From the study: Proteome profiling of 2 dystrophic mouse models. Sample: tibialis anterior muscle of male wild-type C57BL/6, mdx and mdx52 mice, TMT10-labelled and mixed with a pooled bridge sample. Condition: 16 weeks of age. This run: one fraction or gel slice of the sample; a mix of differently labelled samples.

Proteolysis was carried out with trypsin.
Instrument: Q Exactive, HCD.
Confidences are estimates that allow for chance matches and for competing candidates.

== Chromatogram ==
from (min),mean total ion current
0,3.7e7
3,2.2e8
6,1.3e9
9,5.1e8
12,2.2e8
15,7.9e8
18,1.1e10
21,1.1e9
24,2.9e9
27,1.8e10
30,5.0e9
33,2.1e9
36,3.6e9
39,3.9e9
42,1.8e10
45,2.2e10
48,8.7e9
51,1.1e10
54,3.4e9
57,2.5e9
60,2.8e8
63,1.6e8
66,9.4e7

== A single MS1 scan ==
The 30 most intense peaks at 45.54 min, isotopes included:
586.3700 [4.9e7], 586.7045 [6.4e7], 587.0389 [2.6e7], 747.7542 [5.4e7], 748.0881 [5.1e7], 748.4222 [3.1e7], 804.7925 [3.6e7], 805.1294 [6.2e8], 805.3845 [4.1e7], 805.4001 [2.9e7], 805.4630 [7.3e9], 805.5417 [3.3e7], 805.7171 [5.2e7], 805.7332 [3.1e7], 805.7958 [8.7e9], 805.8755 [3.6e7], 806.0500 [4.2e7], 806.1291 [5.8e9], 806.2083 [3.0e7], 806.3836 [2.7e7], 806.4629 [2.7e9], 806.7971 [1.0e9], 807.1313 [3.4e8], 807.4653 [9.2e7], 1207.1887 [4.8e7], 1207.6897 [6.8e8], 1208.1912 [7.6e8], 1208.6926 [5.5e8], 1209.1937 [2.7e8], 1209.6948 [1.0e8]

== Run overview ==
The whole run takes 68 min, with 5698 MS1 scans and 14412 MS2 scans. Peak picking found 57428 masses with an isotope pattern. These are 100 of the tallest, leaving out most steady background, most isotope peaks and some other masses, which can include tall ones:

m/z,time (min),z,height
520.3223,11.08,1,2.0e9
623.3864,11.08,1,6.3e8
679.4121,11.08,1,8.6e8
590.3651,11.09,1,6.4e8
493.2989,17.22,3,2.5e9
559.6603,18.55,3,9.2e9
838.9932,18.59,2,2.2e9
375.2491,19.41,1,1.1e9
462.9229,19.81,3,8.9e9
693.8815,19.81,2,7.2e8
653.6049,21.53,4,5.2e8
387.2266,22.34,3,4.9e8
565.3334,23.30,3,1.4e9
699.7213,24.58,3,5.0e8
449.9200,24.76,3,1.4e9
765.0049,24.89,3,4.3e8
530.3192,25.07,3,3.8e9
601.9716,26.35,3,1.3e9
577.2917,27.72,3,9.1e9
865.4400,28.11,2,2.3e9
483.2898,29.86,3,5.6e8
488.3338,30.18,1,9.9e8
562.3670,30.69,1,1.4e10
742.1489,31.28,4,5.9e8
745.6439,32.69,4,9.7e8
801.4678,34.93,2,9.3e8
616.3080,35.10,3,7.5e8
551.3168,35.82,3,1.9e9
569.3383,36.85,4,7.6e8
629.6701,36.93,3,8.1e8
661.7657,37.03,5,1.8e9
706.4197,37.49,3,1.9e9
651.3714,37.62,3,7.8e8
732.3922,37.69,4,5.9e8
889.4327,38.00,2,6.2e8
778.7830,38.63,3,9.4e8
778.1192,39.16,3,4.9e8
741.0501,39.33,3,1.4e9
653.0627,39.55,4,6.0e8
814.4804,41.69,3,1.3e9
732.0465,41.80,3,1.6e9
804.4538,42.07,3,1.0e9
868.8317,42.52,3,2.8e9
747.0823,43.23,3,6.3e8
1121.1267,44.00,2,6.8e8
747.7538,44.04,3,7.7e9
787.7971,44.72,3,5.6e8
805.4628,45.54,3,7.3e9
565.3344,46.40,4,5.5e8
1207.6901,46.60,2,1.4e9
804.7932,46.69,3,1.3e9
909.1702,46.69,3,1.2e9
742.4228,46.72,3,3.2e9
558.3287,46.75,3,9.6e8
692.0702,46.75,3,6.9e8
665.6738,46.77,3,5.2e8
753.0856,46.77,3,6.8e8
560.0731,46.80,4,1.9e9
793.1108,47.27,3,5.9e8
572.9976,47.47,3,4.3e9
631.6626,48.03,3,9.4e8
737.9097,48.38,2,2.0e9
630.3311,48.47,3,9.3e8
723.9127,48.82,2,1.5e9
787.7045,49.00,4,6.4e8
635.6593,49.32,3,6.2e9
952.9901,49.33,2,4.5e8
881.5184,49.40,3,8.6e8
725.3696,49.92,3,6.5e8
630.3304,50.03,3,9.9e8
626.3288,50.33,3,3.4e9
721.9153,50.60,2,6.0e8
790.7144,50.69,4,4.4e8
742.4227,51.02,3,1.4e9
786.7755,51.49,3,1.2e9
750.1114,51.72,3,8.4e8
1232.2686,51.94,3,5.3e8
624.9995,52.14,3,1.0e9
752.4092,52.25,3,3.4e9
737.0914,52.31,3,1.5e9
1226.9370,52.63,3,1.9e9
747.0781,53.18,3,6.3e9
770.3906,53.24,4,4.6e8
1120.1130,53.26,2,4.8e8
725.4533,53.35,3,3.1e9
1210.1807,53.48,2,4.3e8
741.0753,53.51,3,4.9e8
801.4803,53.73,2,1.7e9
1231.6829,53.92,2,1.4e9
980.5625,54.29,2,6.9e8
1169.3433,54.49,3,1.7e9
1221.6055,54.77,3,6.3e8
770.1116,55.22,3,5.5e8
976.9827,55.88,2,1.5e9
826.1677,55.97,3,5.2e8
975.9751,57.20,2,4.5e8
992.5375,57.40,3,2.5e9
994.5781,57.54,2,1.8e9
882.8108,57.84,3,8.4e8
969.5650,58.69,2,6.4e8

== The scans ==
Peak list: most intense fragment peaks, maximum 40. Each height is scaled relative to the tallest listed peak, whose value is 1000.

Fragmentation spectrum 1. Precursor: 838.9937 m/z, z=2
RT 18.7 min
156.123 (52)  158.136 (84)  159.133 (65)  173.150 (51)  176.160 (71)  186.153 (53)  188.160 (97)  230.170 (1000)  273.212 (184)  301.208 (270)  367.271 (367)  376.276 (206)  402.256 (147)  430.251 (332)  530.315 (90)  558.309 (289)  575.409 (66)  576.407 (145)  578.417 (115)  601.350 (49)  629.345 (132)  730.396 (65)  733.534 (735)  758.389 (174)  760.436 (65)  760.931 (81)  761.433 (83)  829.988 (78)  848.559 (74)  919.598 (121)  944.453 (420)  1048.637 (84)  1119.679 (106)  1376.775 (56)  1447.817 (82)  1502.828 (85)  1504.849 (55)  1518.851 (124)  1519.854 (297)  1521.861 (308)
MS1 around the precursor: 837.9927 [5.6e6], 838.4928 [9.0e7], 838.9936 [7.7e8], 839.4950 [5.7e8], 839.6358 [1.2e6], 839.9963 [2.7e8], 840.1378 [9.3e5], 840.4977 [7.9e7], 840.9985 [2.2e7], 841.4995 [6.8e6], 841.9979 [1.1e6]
Interpreted peaks: 230.170 tag ion; 273.212 a1; 301.208 b1; 376.276 y1; 402.256 a2; 430.251 b2; 530.315 a3; 558.309 b3; 601.350 a4; 629.345 b4; 730.396 a5; 733.534 y2; 758.389 b5; 829.988 parent-H2O 2+; 848.559 y3; 919.598 y4; 944.453 b7; 1048.637 y5; 1119.679 y6; 1376.775 y8
Hits: {"[TMT6plex]-AEQAEADK[TMT6plex]K[TMT6plex]": 0.99}
Protein: Tropomyosin alpha-1 chain (Tpm1, P58771) (or a close relative)

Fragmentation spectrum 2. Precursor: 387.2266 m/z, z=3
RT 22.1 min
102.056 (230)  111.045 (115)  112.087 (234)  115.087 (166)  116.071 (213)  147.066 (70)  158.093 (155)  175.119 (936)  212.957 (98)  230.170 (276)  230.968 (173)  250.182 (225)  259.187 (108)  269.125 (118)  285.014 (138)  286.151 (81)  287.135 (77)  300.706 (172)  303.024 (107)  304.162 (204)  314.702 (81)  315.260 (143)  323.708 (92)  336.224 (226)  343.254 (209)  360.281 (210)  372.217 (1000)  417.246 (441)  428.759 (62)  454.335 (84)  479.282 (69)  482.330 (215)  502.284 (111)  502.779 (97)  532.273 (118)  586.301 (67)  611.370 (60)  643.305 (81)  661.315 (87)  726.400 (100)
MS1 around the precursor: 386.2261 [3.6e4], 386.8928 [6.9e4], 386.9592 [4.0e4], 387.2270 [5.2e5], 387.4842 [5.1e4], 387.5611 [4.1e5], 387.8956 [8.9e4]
Interpreted peaks: 102.056 immonium E; 112.087 immonium R-NH3; 158.093 y1-NH3; 175.119 y1; 230.170 tag ion; 250.182 b2 2+; 286.151 y2-H2O; 287.135 y2-NH3; 304.162 y2; 314.702 b3 2+; 315.260 a1; 343.254 b1; 372.217 b4 2+; 417.246 y3; 428.759 b5 2+; 482.330 b2-NH3; 532.273 y4; 611.370 b3-NH3; 643.305 y5-H2O; 661.315 y5; 726.400 b4-NH3
Hits: {"[TMT6plex]-LREDLER": 0.99}
Protein: Small ribosomal subunit protein uS13 (Rps18, P62270)

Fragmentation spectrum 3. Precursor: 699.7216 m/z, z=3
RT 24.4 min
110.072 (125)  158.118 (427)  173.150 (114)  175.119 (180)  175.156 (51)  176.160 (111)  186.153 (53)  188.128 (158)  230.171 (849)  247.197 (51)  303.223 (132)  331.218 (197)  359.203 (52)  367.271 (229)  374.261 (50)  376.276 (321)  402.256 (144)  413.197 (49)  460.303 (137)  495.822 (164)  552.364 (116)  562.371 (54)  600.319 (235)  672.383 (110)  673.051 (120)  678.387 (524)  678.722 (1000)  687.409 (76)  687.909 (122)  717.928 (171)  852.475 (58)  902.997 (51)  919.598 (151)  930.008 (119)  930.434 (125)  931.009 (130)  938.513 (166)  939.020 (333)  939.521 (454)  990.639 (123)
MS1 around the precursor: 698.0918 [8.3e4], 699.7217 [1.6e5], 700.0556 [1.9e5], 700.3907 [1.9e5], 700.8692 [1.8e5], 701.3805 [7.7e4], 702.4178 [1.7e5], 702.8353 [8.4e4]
Interpreted peaks: 230.171 tag ion; 303.223 a1; 331.218 b1; 367.271 y2 2+; 374.261 a2; 376.276 y1; 402.256 b2; 460.303 y4 2+; 495.822 y5 2+; 552.364 y6 2+; 600.319 b4-CH4SO; 678.387 parent-CH4SO 3+; 678.722 parent-CH4SO 3+ isotope; 919.598 y4; 930.434 b7-CH4SO; 990.639 y5
Hits: {"[TMT6plex]-TAM[Oxidation]DNSEIAGEK[TMT6plex]K[TMT6plex]": 0.99}
Protein: MICOS complex subunit Mic60 (Immt, Q8CAQ8)

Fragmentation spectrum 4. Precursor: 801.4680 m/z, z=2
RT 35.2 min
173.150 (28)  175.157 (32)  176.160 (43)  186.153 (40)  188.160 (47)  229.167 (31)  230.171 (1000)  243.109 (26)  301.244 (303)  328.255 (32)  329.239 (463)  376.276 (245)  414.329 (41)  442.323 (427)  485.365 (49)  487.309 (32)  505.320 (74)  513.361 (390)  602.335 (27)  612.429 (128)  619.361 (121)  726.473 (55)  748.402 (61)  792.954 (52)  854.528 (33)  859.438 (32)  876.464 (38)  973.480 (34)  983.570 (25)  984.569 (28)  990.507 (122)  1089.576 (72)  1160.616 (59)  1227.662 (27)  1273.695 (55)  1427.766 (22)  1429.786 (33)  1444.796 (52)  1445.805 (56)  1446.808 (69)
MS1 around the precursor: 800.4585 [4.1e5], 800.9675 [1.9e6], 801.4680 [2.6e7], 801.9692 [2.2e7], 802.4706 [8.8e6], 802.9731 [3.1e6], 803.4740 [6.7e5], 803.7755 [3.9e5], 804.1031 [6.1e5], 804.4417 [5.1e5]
Interpreted peaks: 230.171 tag ion; 243.109 int NQ; 301.244 a1; 329.239 b1; 376.276 y1; 414.329 a2; 442.323 b2; 485.365 a3; 487.309 y2-H2O; 505.320 y2; 513.361 b3; 602.335 y3-NH3; 612.429 b4; 619.361 y3; 726.473 b5; 748.402 y4; 792.954 parent-NH3 2+; 854.528 b6; 859.438 y5-NH3; 876.464 y5; 973.480 y6-NH3; 983.570 b7; 984.569 b7 isotope; 990.507 y6; 1089.576 y7; 1160.616 y8; 1273.695 y9
Hits: {"[TMT6plex]-VLAVNQENEK[TMT6plex]": 0.99}
Protein: Alpha-actinin-3 (Actn3, O88990)

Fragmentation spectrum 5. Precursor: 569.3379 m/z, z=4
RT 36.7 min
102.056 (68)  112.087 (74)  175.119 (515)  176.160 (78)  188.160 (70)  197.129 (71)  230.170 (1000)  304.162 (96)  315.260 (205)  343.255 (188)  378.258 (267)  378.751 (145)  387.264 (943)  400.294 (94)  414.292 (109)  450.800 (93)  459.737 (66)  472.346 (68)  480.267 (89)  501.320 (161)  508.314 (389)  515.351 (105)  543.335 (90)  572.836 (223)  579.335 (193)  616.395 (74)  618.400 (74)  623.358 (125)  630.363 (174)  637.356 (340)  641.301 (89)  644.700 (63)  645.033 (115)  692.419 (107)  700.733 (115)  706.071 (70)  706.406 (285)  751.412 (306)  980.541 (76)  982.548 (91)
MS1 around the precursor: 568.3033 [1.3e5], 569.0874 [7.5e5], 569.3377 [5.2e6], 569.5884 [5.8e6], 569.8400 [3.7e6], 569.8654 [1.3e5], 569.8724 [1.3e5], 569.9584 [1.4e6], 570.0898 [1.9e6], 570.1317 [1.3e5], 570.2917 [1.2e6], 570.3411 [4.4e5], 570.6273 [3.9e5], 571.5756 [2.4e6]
Interpreted peaks: 102.056 immonium E; 112.087 immonium R-NH3; 175.119 y1; 230.170 tag ion; 315.260 a1; 343.255 b1; 378.751 y4-NH3 2+; 387.264 y4 2+; 414.292 b2; 450.800 b4 2+; 501.320 y6 2+; 508.314 b5 2+; 515.351 y2-NH3; 543.335 b3; 572.836 b6 2+; 630.363 y8 2+; 637.356 b7 2+; 644.700 y12 3+; 645.033 y12 3+ isotope; 751.412 b9 2+
Hits: {"[TMT6plex]-IAEK[TMT6plex]DEEIDQLK[TMT6plex]R": 0.99}
Protein: Myosin-4 (Myh4, Q5SX39) (or a close relative)

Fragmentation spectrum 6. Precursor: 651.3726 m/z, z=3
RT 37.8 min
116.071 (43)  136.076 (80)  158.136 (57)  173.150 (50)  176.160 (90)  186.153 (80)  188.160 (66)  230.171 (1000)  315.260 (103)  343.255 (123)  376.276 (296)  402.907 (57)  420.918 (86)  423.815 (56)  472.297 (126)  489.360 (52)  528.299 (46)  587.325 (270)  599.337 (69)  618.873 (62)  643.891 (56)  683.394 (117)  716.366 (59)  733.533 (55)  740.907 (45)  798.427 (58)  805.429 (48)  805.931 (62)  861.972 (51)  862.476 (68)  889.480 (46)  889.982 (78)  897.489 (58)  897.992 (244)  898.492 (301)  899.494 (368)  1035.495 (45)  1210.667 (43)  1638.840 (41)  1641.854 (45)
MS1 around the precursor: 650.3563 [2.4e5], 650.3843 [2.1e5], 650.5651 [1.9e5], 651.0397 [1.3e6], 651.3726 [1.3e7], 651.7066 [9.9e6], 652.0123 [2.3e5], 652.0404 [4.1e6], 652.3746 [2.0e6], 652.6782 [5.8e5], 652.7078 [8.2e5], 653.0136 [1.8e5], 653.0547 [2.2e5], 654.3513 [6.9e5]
Interpreted peaks: 230.171 tag ion; 315.260 a1; 343.255 b1; 376.276 y1; 423.815 y3 2+; 472.297 b2; 587.325 b3; 618.873 y6 2+; 683.394 y7 2+; 716.366 b4; 733.533 y2; 740.907 y8 2+; 805.429 y9 2+; 805.931 y9 2+ isotope
Hits: {"[TMT6plex]-LEDEC[Carbamidomethyl]TELK[TMT6plex]K[TMT6plex]": 0.99}
Protein: Myosin-7B (Myh7b, A2AQP0)

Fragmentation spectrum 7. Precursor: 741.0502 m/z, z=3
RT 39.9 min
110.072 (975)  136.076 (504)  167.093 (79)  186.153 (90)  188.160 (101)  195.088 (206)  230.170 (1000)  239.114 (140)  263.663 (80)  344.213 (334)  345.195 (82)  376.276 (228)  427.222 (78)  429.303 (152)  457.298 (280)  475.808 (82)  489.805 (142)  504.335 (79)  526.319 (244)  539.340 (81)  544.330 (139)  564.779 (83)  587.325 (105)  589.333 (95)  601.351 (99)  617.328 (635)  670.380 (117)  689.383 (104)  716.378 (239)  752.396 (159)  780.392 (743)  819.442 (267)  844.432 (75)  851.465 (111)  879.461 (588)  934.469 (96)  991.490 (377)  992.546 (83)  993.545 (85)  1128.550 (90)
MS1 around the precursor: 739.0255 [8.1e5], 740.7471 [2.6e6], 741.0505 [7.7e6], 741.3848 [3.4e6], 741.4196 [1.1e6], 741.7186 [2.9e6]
Interpreted peaks: 110.072 immonium H; 136.076 immonium Y; 167.093 int HG-CO; 195.088 int HG; 230.170 tag ion; 239.114 int TH; 344.213 b1; 429.303 a2; 457.298 b2; 544.330 int DAK[TMT6plex]; 564.779 y8 2+; 589.333 a3; 601.351 int K[TMT6plex]DQ; 617.328 b3; 752.396 a4; 780.392 b4; 819.442 y5; 851.465 a5; 879.461 b5; 934.469 y6; 991.490 y7; 992.546 b6; 993.545 b6 isotope; 1128.550 y8
Hits: {"[TMT6plex]-NIC[Carbamidomethyl]YVITHGDAK[TMT6plex]DQE": 0.99}
Protein: Myosin regulatory light chain 11 (Myl11, P97457)

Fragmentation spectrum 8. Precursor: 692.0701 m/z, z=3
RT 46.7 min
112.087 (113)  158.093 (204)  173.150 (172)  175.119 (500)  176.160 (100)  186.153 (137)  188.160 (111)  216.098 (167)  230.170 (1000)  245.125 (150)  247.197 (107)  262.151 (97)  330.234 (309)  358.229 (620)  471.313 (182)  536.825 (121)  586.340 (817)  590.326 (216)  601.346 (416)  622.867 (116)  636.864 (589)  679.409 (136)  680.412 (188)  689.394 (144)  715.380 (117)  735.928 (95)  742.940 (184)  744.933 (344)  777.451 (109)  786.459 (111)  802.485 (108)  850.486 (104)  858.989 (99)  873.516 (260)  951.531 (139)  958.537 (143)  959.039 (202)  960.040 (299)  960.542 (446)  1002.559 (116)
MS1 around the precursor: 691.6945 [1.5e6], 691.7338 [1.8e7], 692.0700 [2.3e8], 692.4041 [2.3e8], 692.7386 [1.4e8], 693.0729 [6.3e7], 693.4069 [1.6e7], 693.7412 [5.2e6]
Interpreted peaks: 112.087 immonium R-NH3; 158.093 y1-NH3; 175.119 y1; 216.098 int SQ; 230.170 tag ion; 245.125 y2-NH3; 262.151 y2; 330.234 a1; 358.229 b1; 471.313 b2; 536.825 b5 2+; 586.340 b3; 590.326 y5; 601.346 b6 2+; 636.864 b7 2+; 680.412 y10 2+; 689.394 y6; 715.380 b4; 735.928 y11-H2O 2+; 742.940 b9 2+; 744.933 y11 2+; 777.451 b10-H2O 2+; 786.459 b10 2+; 802.485 y7; 850.486 b11 2+; 858.989 y13 2+; 873.516 y8; 1002.559 y9
Hits: {"[TMT6plex]-QLDEK[TMT6plex]EALVSQLSR": 0.99}
Protein: Myosin-2 (Myh2, G3UW82)

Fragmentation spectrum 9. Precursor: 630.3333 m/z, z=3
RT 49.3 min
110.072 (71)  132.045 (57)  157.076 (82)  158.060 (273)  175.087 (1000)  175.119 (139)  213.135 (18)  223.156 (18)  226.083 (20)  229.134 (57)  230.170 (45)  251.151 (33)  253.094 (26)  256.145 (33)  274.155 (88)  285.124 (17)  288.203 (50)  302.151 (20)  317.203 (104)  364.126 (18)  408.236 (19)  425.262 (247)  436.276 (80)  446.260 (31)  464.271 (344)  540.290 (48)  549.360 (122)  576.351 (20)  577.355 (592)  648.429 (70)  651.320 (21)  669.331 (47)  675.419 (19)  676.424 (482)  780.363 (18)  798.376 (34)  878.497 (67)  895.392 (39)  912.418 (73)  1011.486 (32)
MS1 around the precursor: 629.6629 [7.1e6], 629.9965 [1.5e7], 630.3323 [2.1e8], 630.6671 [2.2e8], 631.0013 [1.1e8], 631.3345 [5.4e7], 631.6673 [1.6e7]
Interpreted peaks: 110.072 immonium H; 175.119 y1; 213.135 y3 2+; 223.156 int HL-CO; 230.170 tag ion; 251.151 int HL; 253.094 int DH; 274.155 int VW[Oxidation]-CO; 288.203 y2; 302.151 int VW[Oxidation]; 317.203 b1; 408.236 y3-NH3; 425.262 y3; 436.276 a2; 446.260 b2-H2O; 464.271 b2; 540.290 y4; 549.360 a3; 577.355 b3; 648.429 a4; 651.320 y5-H2O; 669.331 y5; 676.424 b4; 780.363 y6-H2O; 798.376 y6; 878.497 b5; 895.392 y7-NH3; 912.418 y7; 1011.486 y8
Hits: {"[TMT6plex]-SFLVW[Oxidation]VNEEDHLR": 0.90}
Protein: Creatine kinase M-type (Ckm, P07310)

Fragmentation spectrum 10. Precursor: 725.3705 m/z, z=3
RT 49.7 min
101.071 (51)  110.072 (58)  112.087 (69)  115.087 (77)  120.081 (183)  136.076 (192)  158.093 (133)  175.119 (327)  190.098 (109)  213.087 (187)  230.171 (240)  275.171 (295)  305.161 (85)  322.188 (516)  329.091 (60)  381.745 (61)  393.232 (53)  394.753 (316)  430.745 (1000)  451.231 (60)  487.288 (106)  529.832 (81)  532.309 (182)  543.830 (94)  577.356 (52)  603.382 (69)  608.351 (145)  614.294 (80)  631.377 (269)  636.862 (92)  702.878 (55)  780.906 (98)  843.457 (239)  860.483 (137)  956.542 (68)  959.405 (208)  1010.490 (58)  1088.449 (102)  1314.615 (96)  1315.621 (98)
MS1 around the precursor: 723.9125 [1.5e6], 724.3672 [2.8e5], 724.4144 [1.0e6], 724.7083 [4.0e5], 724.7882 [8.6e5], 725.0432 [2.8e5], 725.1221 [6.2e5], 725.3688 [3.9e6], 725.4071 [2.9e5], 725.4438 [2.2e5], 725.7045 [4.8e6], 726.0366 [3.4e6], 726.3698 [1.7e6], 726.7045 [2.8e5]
Interpreted peaks: 101.071 immonium Q; 112.087 immonium R-NH3; 120.081 immonium F; 136.076 immonium Y; 158.093 y1-NH3; 175.119 y1; 213.087 int PD; 230.171 tag ion; 275.171 b2 2+; 305.161 y2-NH3; 322.188 y2; 393.232 b1; 430.745 b5 2+; 451.231 y3; 487.288 b6 2+; 532.309 b2-NH3; 543.830 b7 2+; 608.351 b8 2+; 614.294 y4; 631.377 b3-NH3; 636.862 b9 2+; 780.906 b11 2+; 843.457 b5-NH3; 860.483 b5; 956.542 b6-NH3; 959.405 y7; 1088.449 y8; 1314.615 y10; 1315.621 y10 isotope
Hits: {"[TMT6plex]-YRVPDLLEGC[Carbamidomethyl]QYEFR": 0.99}
Protein: Titin (Ttn, A2ASS6)

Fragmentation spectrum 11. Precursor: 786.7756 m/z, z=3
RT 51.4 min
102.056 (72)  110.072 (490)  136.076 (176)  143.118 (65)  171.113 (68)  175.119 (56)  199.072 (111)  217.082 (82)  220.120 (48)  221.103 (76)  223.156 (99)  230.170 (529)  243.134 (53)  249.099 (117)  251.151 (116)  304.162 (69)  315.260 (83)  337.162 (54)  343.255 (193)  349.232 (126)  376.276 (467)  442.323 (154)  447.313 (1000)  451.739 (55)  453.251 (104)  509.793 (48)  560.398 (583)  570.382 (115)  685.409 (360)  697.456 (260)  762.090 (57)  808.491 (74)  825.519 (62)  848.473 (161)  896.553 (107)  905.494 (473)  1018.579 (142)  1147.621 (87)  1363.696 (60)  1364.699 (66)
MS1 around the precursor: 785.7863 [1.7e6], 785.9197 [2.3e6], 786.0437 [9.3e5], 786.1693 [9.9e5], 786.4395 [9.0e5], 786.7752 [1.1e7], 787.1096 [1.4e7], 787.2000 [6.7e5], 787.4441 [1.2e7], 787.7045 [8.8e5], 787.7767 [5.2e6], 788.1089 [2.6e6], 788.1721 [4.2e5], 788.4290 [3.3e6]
Interpreted peaks: 102.056 immonium E; 110.072 immonium H; 136.076 immonium Y; 143.118 int GL-CO; 171.113 int GL; 199.072 int ES-H2O; 217.082 int ES; 223.156 int HL-CO; 230.170 tag ion; 243.134 int LE; 251.151 int HL; 315.260 a1; 337.162 int AQH; 343.255 b1; 349.232 y4 2+; 376.276 y1; 442.323 b2; 447.313 y2; 560.398 y3; 570.382 b3; 685.409 b4; 697.456 y4; 808.491 y5-NH3; 825.519 y5; 848.473 b5; 896.553 y6; 905.494 b6; 1018.579 b7; 1147.621 b8; 1363.696 b10; 1364.699 b10 isotope
Hits: {"[TMT6plex]-LVQDYGLESEVAQHLAK[TMT6plex]": 0.99}
Protein: Glycerol-3-phosphate dehydrogenase, mitochondrial (Gpd2, Q64521)

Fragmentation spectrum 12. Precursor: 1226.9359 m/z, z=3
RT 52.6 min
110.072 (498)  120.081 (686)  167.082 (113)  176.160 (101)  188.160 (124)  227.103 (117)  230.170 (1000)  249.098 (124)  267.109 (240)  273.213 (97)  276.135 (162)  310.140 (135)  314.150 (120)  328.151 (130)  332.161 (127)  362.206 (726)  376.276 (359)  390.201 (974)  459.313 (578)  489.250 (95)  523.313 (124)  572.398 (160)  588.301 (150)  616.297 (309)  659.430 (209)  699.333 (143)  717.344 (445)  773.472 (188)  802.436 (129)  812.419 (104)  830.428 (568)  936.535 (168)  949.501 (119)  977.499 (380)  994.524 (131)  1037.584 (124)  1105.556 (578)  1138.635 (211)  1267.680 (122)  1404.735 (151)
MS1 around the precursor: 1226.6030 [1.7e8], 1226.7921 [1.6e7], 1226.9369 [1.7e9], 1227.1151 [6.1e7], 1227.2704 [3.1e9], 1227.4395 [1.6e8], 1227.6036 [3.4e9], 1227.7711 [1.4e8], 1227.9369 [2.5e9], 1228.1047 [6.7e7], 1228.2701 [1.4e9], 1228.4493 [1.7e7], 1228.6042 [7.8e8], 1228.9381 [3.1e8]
Interpreted peaks: 110.072 immonium H; 120.081 immonium F; 227.103 int PE; 230.170 tag ion; 249.098 int HE-H2O; 267.109 int HE; 276.135 int FQ; 310.140 int PET-H2O; 314.150 int PSF-H2O; 328.151 int PET; 332.161 int PSF; 362.206 a1; 376.276 y1; 390.201 b1; 459.313 y2-CH4SO; 523.313 y2; 572.398 y3-CH4SO; 588.301 a3; 616.297 b3; 659.430 y4-CH4SO; 699.333 b4-H2O; 717.344 b4; 773.472 y5-CH4SO; 802.436 a5; 812.419 b5-H2O; 830.428 b5; 936.535 y6-CH4SO; 949.501 a6; 977.499 b6; 1037.584 y7-CH4SO; 1105.556 b7; 1138.635 y8-CH4SO; 1267.680 y9-CH4SO; 1404.735 y10-CH4SO
Hits: {"[TMT6plex]-C[Carbamidomethyl]PETLFQPSFIGM[Oxidation]ESAGIHETTYNSIM[Oxidation]K[TMT6plex]": 0.90}
Protein: Actin, alpha skeletal muscle (Acta1, P68134) (or a close relative)

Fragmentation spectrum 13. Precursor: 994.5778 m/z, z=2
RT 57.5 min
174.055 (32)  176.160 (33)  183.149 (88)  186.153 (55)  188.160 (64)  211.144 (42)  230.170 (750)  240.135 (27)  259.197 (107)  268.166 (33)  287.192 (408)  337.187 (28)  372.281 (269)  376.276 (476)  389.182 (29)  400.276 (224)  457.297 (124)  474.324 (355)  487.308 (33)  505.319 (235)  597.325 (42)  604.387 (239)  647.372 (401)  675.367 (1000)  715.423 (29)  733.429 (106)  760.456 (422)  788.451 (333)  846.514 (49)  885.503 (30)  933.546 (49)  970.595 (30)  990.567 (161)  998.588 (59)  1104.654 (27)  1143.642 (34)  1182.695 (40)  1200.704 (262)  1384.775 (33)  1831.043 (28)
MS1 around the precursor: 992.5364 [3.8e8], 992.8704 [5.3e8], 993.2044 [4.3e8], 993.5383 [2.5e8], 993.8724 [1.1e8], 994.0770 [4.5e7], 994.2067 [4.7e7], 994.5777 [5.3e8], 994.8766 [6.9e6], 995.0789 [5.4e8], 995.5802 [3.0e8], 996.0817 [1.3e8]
Interpreted peaks: 183.149 int IP-CO; 211.144 int IP; 230.170 tag ion; 259.197 a1; 268.166 int PIG; 287.192 b1; 372.281 a2; 376.276 y1; 389.182 int IGW[Dioxidation]; 400.276 b2; 457.297 b3; 487.308 y2-H2O; 505.319 y2; 597.325 int PIGSLE; 604.387 y3; 647.372 a4; 675.367 b4; 715.423 y4-H2O; 733.429 y4; 760.456 a5; 788.451 b5; 846.514 y5; 885.503 b6; 933.546 y6; 970.595 a7; 990.567 y7; 998.588 b7; 1182.695 y9-H2O; 1200.704 y9; 1384.775 b11
Hits: {"[TMT6plex]-GIGW[Dioxidation]IPIGSLEVEK[TMT6plex]": 0.90}
Protein: Nebulin (Neb, A0A571BF58)

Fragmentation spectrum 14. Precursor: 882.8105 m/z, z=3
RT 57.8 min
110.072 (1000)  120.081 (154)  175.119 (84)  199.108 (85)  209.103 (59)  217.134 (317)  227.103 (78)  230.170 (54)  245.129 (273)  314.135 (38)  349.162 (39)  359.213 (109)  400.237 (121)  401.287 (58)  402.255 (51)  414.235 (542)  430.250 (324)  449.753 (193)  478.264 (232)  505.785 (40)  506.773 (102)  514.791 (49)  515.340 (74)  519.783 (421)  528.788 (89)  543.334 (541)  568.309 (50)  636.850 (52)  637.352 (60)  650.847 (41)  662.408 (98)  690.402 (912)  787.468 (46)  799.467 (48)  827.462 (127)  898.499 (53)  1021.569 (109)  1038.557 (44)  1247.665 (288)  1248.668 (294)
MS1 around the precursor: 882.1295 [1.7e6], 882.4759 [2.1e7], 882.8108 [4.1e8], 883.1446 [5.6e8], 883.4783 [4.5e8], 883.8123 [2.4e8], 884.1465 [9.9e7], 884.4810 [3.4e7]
Interpreted peaks: 110.072 immonium H; 120.081 immonium F; 175.119 y1; 199.108 int TP; 209.103 int HA; 217.134 int PF-CO; 227.103 int PE; 230.170 tag ion; 245.129 int PF; 314.135 int PES; 359.213 b1; 401.287 y3; 402.255 a2; 414.235 b5 2+; 430.250 b2; 449.753 b6 2+; 478.264 b7 2+; 515.340 a3; 519.783 b8-H2O 2+; 528.788 b8 2+; 543.334 b3; 568.309 b9-H2O 2+; 650.847 b10 2+; 662.408 a4; 690.402 b4; 787.468 y7; 799.467 a5; 827.462 b5; 898.499 b6; 1021.569 y9; 1038.557 b8-H2O; 1247.665 y11; 1248.668 y11 isotope
Hits: {"[TMT6plex]-EAIFHAGTPFVPESFSGLELLR": 0.99}
Protein: Myozenin-3 (Myoz3, Q8R4E4)

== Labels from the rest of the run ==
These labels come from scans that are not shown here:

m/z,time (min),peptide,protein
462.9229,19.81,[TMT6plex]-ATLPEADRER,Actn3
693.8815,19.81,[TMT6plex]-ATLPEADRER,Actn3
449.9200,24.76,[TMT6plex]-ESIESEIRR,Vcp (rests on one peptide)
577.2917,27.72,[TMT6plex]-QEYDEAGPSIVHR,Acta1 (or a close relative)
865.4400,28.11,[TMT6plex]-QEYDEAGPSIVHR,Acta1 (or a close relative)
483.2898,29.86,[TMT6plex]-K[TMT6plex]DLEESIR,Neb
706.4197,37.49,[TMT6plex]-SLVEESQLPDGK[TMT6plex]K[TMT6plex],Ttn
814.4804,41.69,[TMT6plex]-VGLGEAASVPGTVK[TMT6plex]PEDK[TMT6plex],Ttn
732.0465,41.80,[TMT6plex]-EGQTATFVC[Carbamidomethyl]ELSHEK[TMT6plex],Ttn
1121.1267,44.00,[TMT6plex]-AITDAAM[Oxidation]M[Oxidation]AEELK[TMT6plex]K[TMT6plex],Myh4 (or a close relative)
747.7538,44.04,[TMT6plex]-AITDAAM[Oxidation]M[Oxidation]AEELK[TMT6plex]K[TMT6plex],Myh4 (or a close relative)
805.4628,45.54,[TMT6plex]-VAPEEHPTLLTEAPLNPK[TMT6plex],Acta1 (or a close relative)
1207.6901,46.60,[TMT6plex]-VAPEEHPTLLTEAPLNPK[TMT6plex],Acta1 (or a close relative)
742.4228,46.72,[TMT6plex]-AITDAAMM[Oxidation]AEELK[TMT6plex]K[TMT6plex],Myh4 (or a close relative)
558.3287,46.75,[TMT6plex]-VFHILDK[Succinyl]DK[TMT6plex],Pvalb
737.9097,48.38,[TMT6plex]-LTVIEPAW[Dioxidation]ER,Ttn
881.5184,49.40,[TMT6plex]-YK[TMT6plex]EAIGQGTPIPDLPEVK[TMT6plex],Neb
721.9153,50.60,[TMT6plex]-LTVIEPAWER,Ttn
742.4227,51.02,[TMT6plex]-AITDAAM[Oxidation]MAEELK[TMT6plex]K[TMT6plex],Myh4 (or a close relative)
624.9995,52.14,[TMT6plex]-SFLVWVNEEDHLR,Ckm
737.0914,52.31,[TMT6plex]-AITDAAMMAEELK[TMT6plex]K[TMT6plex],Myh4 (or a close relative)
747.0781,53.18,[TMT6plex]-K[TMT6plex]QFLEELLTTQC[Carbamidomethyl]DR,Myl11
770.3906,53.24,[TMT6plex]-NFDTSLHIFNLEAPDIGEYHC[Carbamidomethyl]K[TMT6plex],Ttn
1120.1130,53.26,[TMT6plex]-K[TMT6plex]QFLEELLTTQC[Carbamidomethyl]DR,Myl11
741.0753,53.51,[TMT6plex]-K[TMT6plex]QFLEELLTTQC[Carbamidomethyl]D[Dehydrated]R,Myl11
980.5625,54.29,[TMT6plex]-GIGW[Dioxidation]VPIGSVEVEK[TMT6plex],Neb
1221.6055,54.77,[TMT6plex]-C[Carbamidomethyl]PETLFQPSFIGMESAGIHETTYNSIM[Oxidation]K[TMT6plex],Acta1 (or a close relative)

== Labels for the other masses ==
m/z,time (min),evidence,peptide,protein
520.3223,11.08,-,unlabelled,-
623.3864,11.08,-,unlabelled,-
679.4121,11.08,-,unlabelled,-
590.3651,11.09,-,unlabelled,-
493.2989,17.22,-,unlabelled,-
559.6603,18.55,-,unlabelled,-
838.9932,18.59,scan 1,[TMT6plex]-AEQAEADK[TMT6plex]K[TMT6plex],Tpm1 (or a close relative)
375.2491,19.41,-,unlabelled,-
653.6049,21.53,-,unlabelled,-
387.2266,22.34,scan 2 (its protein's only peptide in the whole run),[TMT6plex]-LREDLER,Rps18 (rests on one peptide)
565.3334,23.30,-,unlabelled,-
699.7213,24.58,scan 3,[TMT6plex]-TAM[Oxidation]DNSEIAGEK[TMT6plex]K[TMT6plex],Immt
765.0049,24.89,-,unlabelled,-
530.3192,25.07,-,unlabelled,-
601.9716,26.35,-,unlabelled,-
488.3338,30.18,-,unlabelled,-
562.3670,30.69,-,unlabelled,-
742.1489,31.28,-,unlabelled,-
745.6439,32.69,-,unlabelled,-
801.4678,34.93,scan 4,[TMT6plex]-VLAVNQENEK[TMT6plex],Actn3
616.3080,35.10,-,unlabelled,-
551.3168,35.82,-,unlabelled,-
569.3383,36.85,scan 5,[TMT6plex]-IAEK[TMT6plex]DEEIDQLK[TMT6plex]R,Myh4 (or a close relative)
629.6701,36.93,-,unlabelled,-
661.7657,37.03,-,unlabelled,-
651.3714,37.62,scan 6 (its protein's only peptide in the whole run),[TMT6plex]-LEDEC[Carbamidomethyl]TELK[TMT6plex]K[TMT6plex],Myh7b (rests on one peptide)
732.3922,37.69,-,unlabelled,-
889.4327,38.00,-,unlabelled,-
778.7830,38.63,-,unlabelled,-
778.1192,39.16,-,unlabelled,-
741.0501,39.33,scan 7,[TMT6plex]-NIC[Carbamidomethyl]YVITHGDAK[TMT6plex]DQE,Myl11
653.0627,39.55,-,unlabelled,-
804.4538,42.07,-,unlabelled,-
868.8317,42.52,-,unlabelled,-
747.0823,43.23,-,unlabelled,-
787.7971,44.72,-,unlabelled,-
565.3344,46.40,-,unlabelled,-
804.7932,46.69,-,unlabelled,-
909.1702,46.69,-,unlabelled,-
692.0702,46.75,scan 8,[TMT6plex]-QLDEK[TMT6plex]EALVSQLSR,Myh2
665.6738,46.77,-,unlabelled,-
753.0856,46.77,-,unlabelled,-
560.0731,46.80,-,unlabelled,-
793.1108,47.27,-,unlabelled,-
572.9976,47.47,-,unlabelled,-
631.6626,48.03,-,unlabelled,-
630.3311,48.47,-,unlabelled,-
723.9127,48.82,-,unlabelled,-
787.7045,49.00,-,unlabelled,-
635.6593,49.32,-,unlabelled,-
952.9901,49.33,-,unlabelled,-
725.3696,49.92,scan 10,[TMT6plex]-YRVPDLLEGC[Carbamidomethyl]QYEFR,Ttn
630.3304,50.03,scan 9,[TMT6plex]-SFLVW[Oxidation]VNEEDHLR,Ckm
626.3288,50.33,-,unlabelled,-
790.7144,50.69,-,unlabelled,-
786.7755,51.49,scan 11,[TMT6plex]-LVQDYGLESEVAQHLAK[TMT6plex],Gpd2
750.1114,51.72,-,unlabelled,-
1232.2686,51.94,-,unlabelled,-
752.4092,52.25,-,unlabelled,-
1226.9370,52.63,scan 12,[TMT6plex]-C[Carbamidomethyl]PETLFQPSFIGM[Oxidation]ESAGIHETTYNSIM[Oxidation]K[TMT6plex],Acta1 (or a close relative)
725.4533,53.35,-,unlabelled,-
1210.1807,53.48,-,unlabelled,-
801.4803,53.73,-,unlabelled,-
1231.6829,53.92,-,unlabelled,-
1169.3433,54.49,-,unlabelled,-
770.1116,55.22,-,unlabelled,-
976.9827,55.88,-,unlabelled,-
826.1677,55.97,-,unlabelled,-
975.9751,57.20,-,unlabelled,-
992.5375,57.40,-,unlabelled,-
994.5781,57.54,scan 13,[TMT6plex]-GIGW[Dioxidation]IPIGSLEVEK[TMT6plex],Neb
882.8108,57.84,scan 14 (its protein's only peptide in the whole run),[TMT6plex]-EAIFHAGTPFVPESFSGLELLR,Myoz3 (rests on one peptide)
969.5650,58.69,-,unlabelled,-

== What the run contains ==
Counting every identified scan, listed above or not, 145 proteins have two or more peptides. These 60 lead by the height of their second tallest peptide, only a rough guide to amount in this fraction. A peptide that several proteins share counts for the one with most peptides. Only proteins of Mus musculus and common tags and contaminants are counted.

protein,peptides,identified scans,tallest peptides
"Actin, alpha skeletal muscle (Acta1, P68134)",16,100,9.1e9 7.3e9 1.9e9
"Titin (Ttn, A2ASS6)",156,211,2.0e9 1.9e9 1.6e9
"Myosin regulatory light chain 11 (Myl11, P97457)",14,31,6.3e9 1.4e9 2.9e8
"Alpha-actinin-3 (Actn3, O88990)",23,50,8.9e9 9.3e8 3.0e7
"Nebulin (Neb, A0A571BF58)",53,85,1.8e9 8.6e8 6.9e8
"Myosin-4 (Myh4, Q5SX39)",90,154,7.7e9 7.6e8 6.2e8
"Pyruvate dehydrogenase E1 component subunit alpha, somatic form, mitochondrial (Pdha1, P35486)",3,7,1.3e9 3.4e8 0
"Creatine kinase M-type (Ckm, P07310)",11,25,1.0e9 2.8e8 1.7e8
"Tropomyosin beta chain (Tpm2, P58774)",19,28,1.6e8 1.6e8 5.2e7
"Parvalbumin alpha (Pvalb, P32848)",3,6,9.6e8 1.5e8 1.0e7
"Tropomyosin alpha-1 chain (Tpm1, P58771)",26,97,2.2e9 1.2e8 8.0e7
"Obscurin (Obscn, A2AAJ9)",7,9,2.9e8 1.1e8 6.6e6
"Beta-enolase (Eno3, P21550)",8,12,9.9e7 9.9e7 4.0e7
"Fructose-bisphosphate aldolase A (Aldoa, P05064)",8,10,9.0e7 8.9e7 3.6e7
"Ryanodine receptor 1 (Ryr1, E9PZQ0)",6,17,8.6e7 8.1e7 5.7e7
"Myosin-2 (Myh2, G3UW82)",4,5,6.9e8 8.0e7 2.3e7
"Myosin-1 (Myh1, Q5SX40)",24,37,1.1e8 7.7e7 4.7e7
"Sarcoplasmic/endoplasmic reticulum calcium ATPase 1 (Atp2a1, Q8R429)",19,25,1.9e8 6.8e7 3.5e7
"Cardiomyopathy-associated protein 5 (Cmya5, E9QLJ0)",4,7,9.8e7 6.5e7 5.0e7
"Myosin light chain 1/3, skeletal muscle isoform (Myl1, P05977)",6,8,1.0e8 5.3e7 2.8e7
"Pyruvate kinase PKM (Pkm, P52480)",6,7,7.0e7 5.2e7 7.1e6
"Alpha-actinin-2 (Actn2, Q9JI91)",11,14,5.7e7 5.0e7 2.4e7
"Laminin subunit alpha-4 (Lama4, P97927)",2,2,8.5e7 4.8e7
"Myomesin-1 (Myom1, Q62234)",9,13,1.0e8 4.4e7 4.4e7
"Troponin C, skeletal muscle (Tnnc2, P20801)",8,11,8.3e7 4.0e7 9.8e6
"Glycogen phosphorylase, muscle form (Pygm, Q9WUB3)",15,20,4.3e7 3.4e7 3.0e7
"Phosphoglycerate mutase 2 (Pgam2, O70250)",3,8,2.8e8 2.9e7 5.5e6
"Spliceosome RNA helicase Ddx39b (Ddx39b, Q9Z1N5)",2,3,6.8e7 2.8e7
"Collagen alpha-1(I) chain (Col1a1, P11087)",4,5,4.6e7 2.6e7 5.3e6
"Glyceraldehyde-3-phosphate dehydrogenase (Gapdh, P16858)",5,5,7.9e7 2.4e7 1.9e7
"Spectrin beta chain, erythrocytic (Sptb, P15508)",3,5,7.8e7 2.4e7 2.5e6
"Myomesin 2 (Myom2, Q14BI5)",15,16,5.3e7 2.1e7 8.5e6
"Adenylate kinase isoenzyme 1 (Ak1, Q9R0Y5)",6,8,2.1e7 1.9e7 1.3e7
"NADH dehydrogenase [ubiquinone] 1 beta subcomplex subunit 5, mitochondrial (Ndufb5, Q9CQH3)",2,4,2.4e8 1.8e7
"Troponin I, fast skeletal muscle (Tnni2, P13412)",6,9,2.3e7 1.5e7 1.4e7
"Myosin-binding protein C, fast-type (Mybpc2, Q5XKE0)",9,12,1.4e7 1.3e7 1.0e7
"Creatine kinase S-type, mitochondrial (Ckmt2, Q6P8J7)",3,5,1.4e7 1.3e7 3.9e6
"Nucleoprotein TPR (Tpr, F6ZDS4)",2,4,2.1e7 1.3e7
"Albumin (Alb, P07724)",10,12,2.7e7 1.1e7 8.1e6
"ATP-dependent 6-phosphofructokinase, muscle type (Pfkm, P47857)",3,5,1.3e7 1.1e7 9.9e5
"F-actin-capping protein subunit beta (Capzb, P47757)",2,3,1.2e7 1.1e7
"Hemoglobin subunit alpha (Hba, P01942)",2,2,3.6e7 1.1e7
"Filamin-C (Flnc, Q8VHX6)",8,8,3.2e7 9.6e6 4.0e6
"Annexin A6 (Anxa6, P14824)",4,4,2.0e7 9.4e6 1.5e6
"Myosin-binding protein C, slow-type (Mybpc1, A0A571BEN1)",9,12,4.1e7 8.8e6 5.2e6
"26S proteasome regulatory subunit 6B (Psmc4, P54775)",2,3,2.7e7 8.8e6
"ATP synthase F(1) complex catalytic subunit beta, mitochondrial (Atp5f1b, P56480)",5,8,2.3e8 8.2e6 7.0e6
"Malate dehydrogenase, mitochondrial (Mdh2, P08249)",6,6,1.2e7 8.2e6 8.0e6
"Phosphorylase b kinase regulatory subunit beta (Phkb, Q7TSH2)",2,2,1.7e8 8.1e6
"Calsequestrin-1 (Casq1, O09165)",4,5,2.1e7 7.9e6 2.4e6
"Troponin T, fast skeletal muscle (Tnnt3, Q9QZ47)",7,8,2.6e7 7.6e6 7.3e6
"Desmin (Des, P31001)",3,3,1.6e7 7.5e6 6.4e5
"AHNAK nucleoprotein (Ahnak, E9Q616)",3,3,9.0e6 7.4e6 1.3e6
"Heat shock cognate 71 kDa protein (Hspa8, P63017)",4,6,1.0e8 7.3e6 1.9e6
"L-lactate dehydrogenase A chain (Ldha, P06151)",4,4,1.1e7 7.3e6 4.6e6
"Plectin (Plec, Q9QXS1)",10,12,1.5e7 7.2e6 5.3e6
"Large ribosomal subunit protein uL30 (Rpl7, P14148)",2,4,3.1e8 7.0e6
"Oxysterol-binding protein 1 (Osbp, Q3B7Z2)",2,2,1.2e7 7.0e6
"AMP deaminase 1 (Ampd1, Q3V1D3)",2,2,3.1e7 6.9e6
"UTP--glucose-1-phosphate uridylyltransferase (Ugp2, Q91ZJ5)",3,3,1.1e7 6.1e6 2.4e6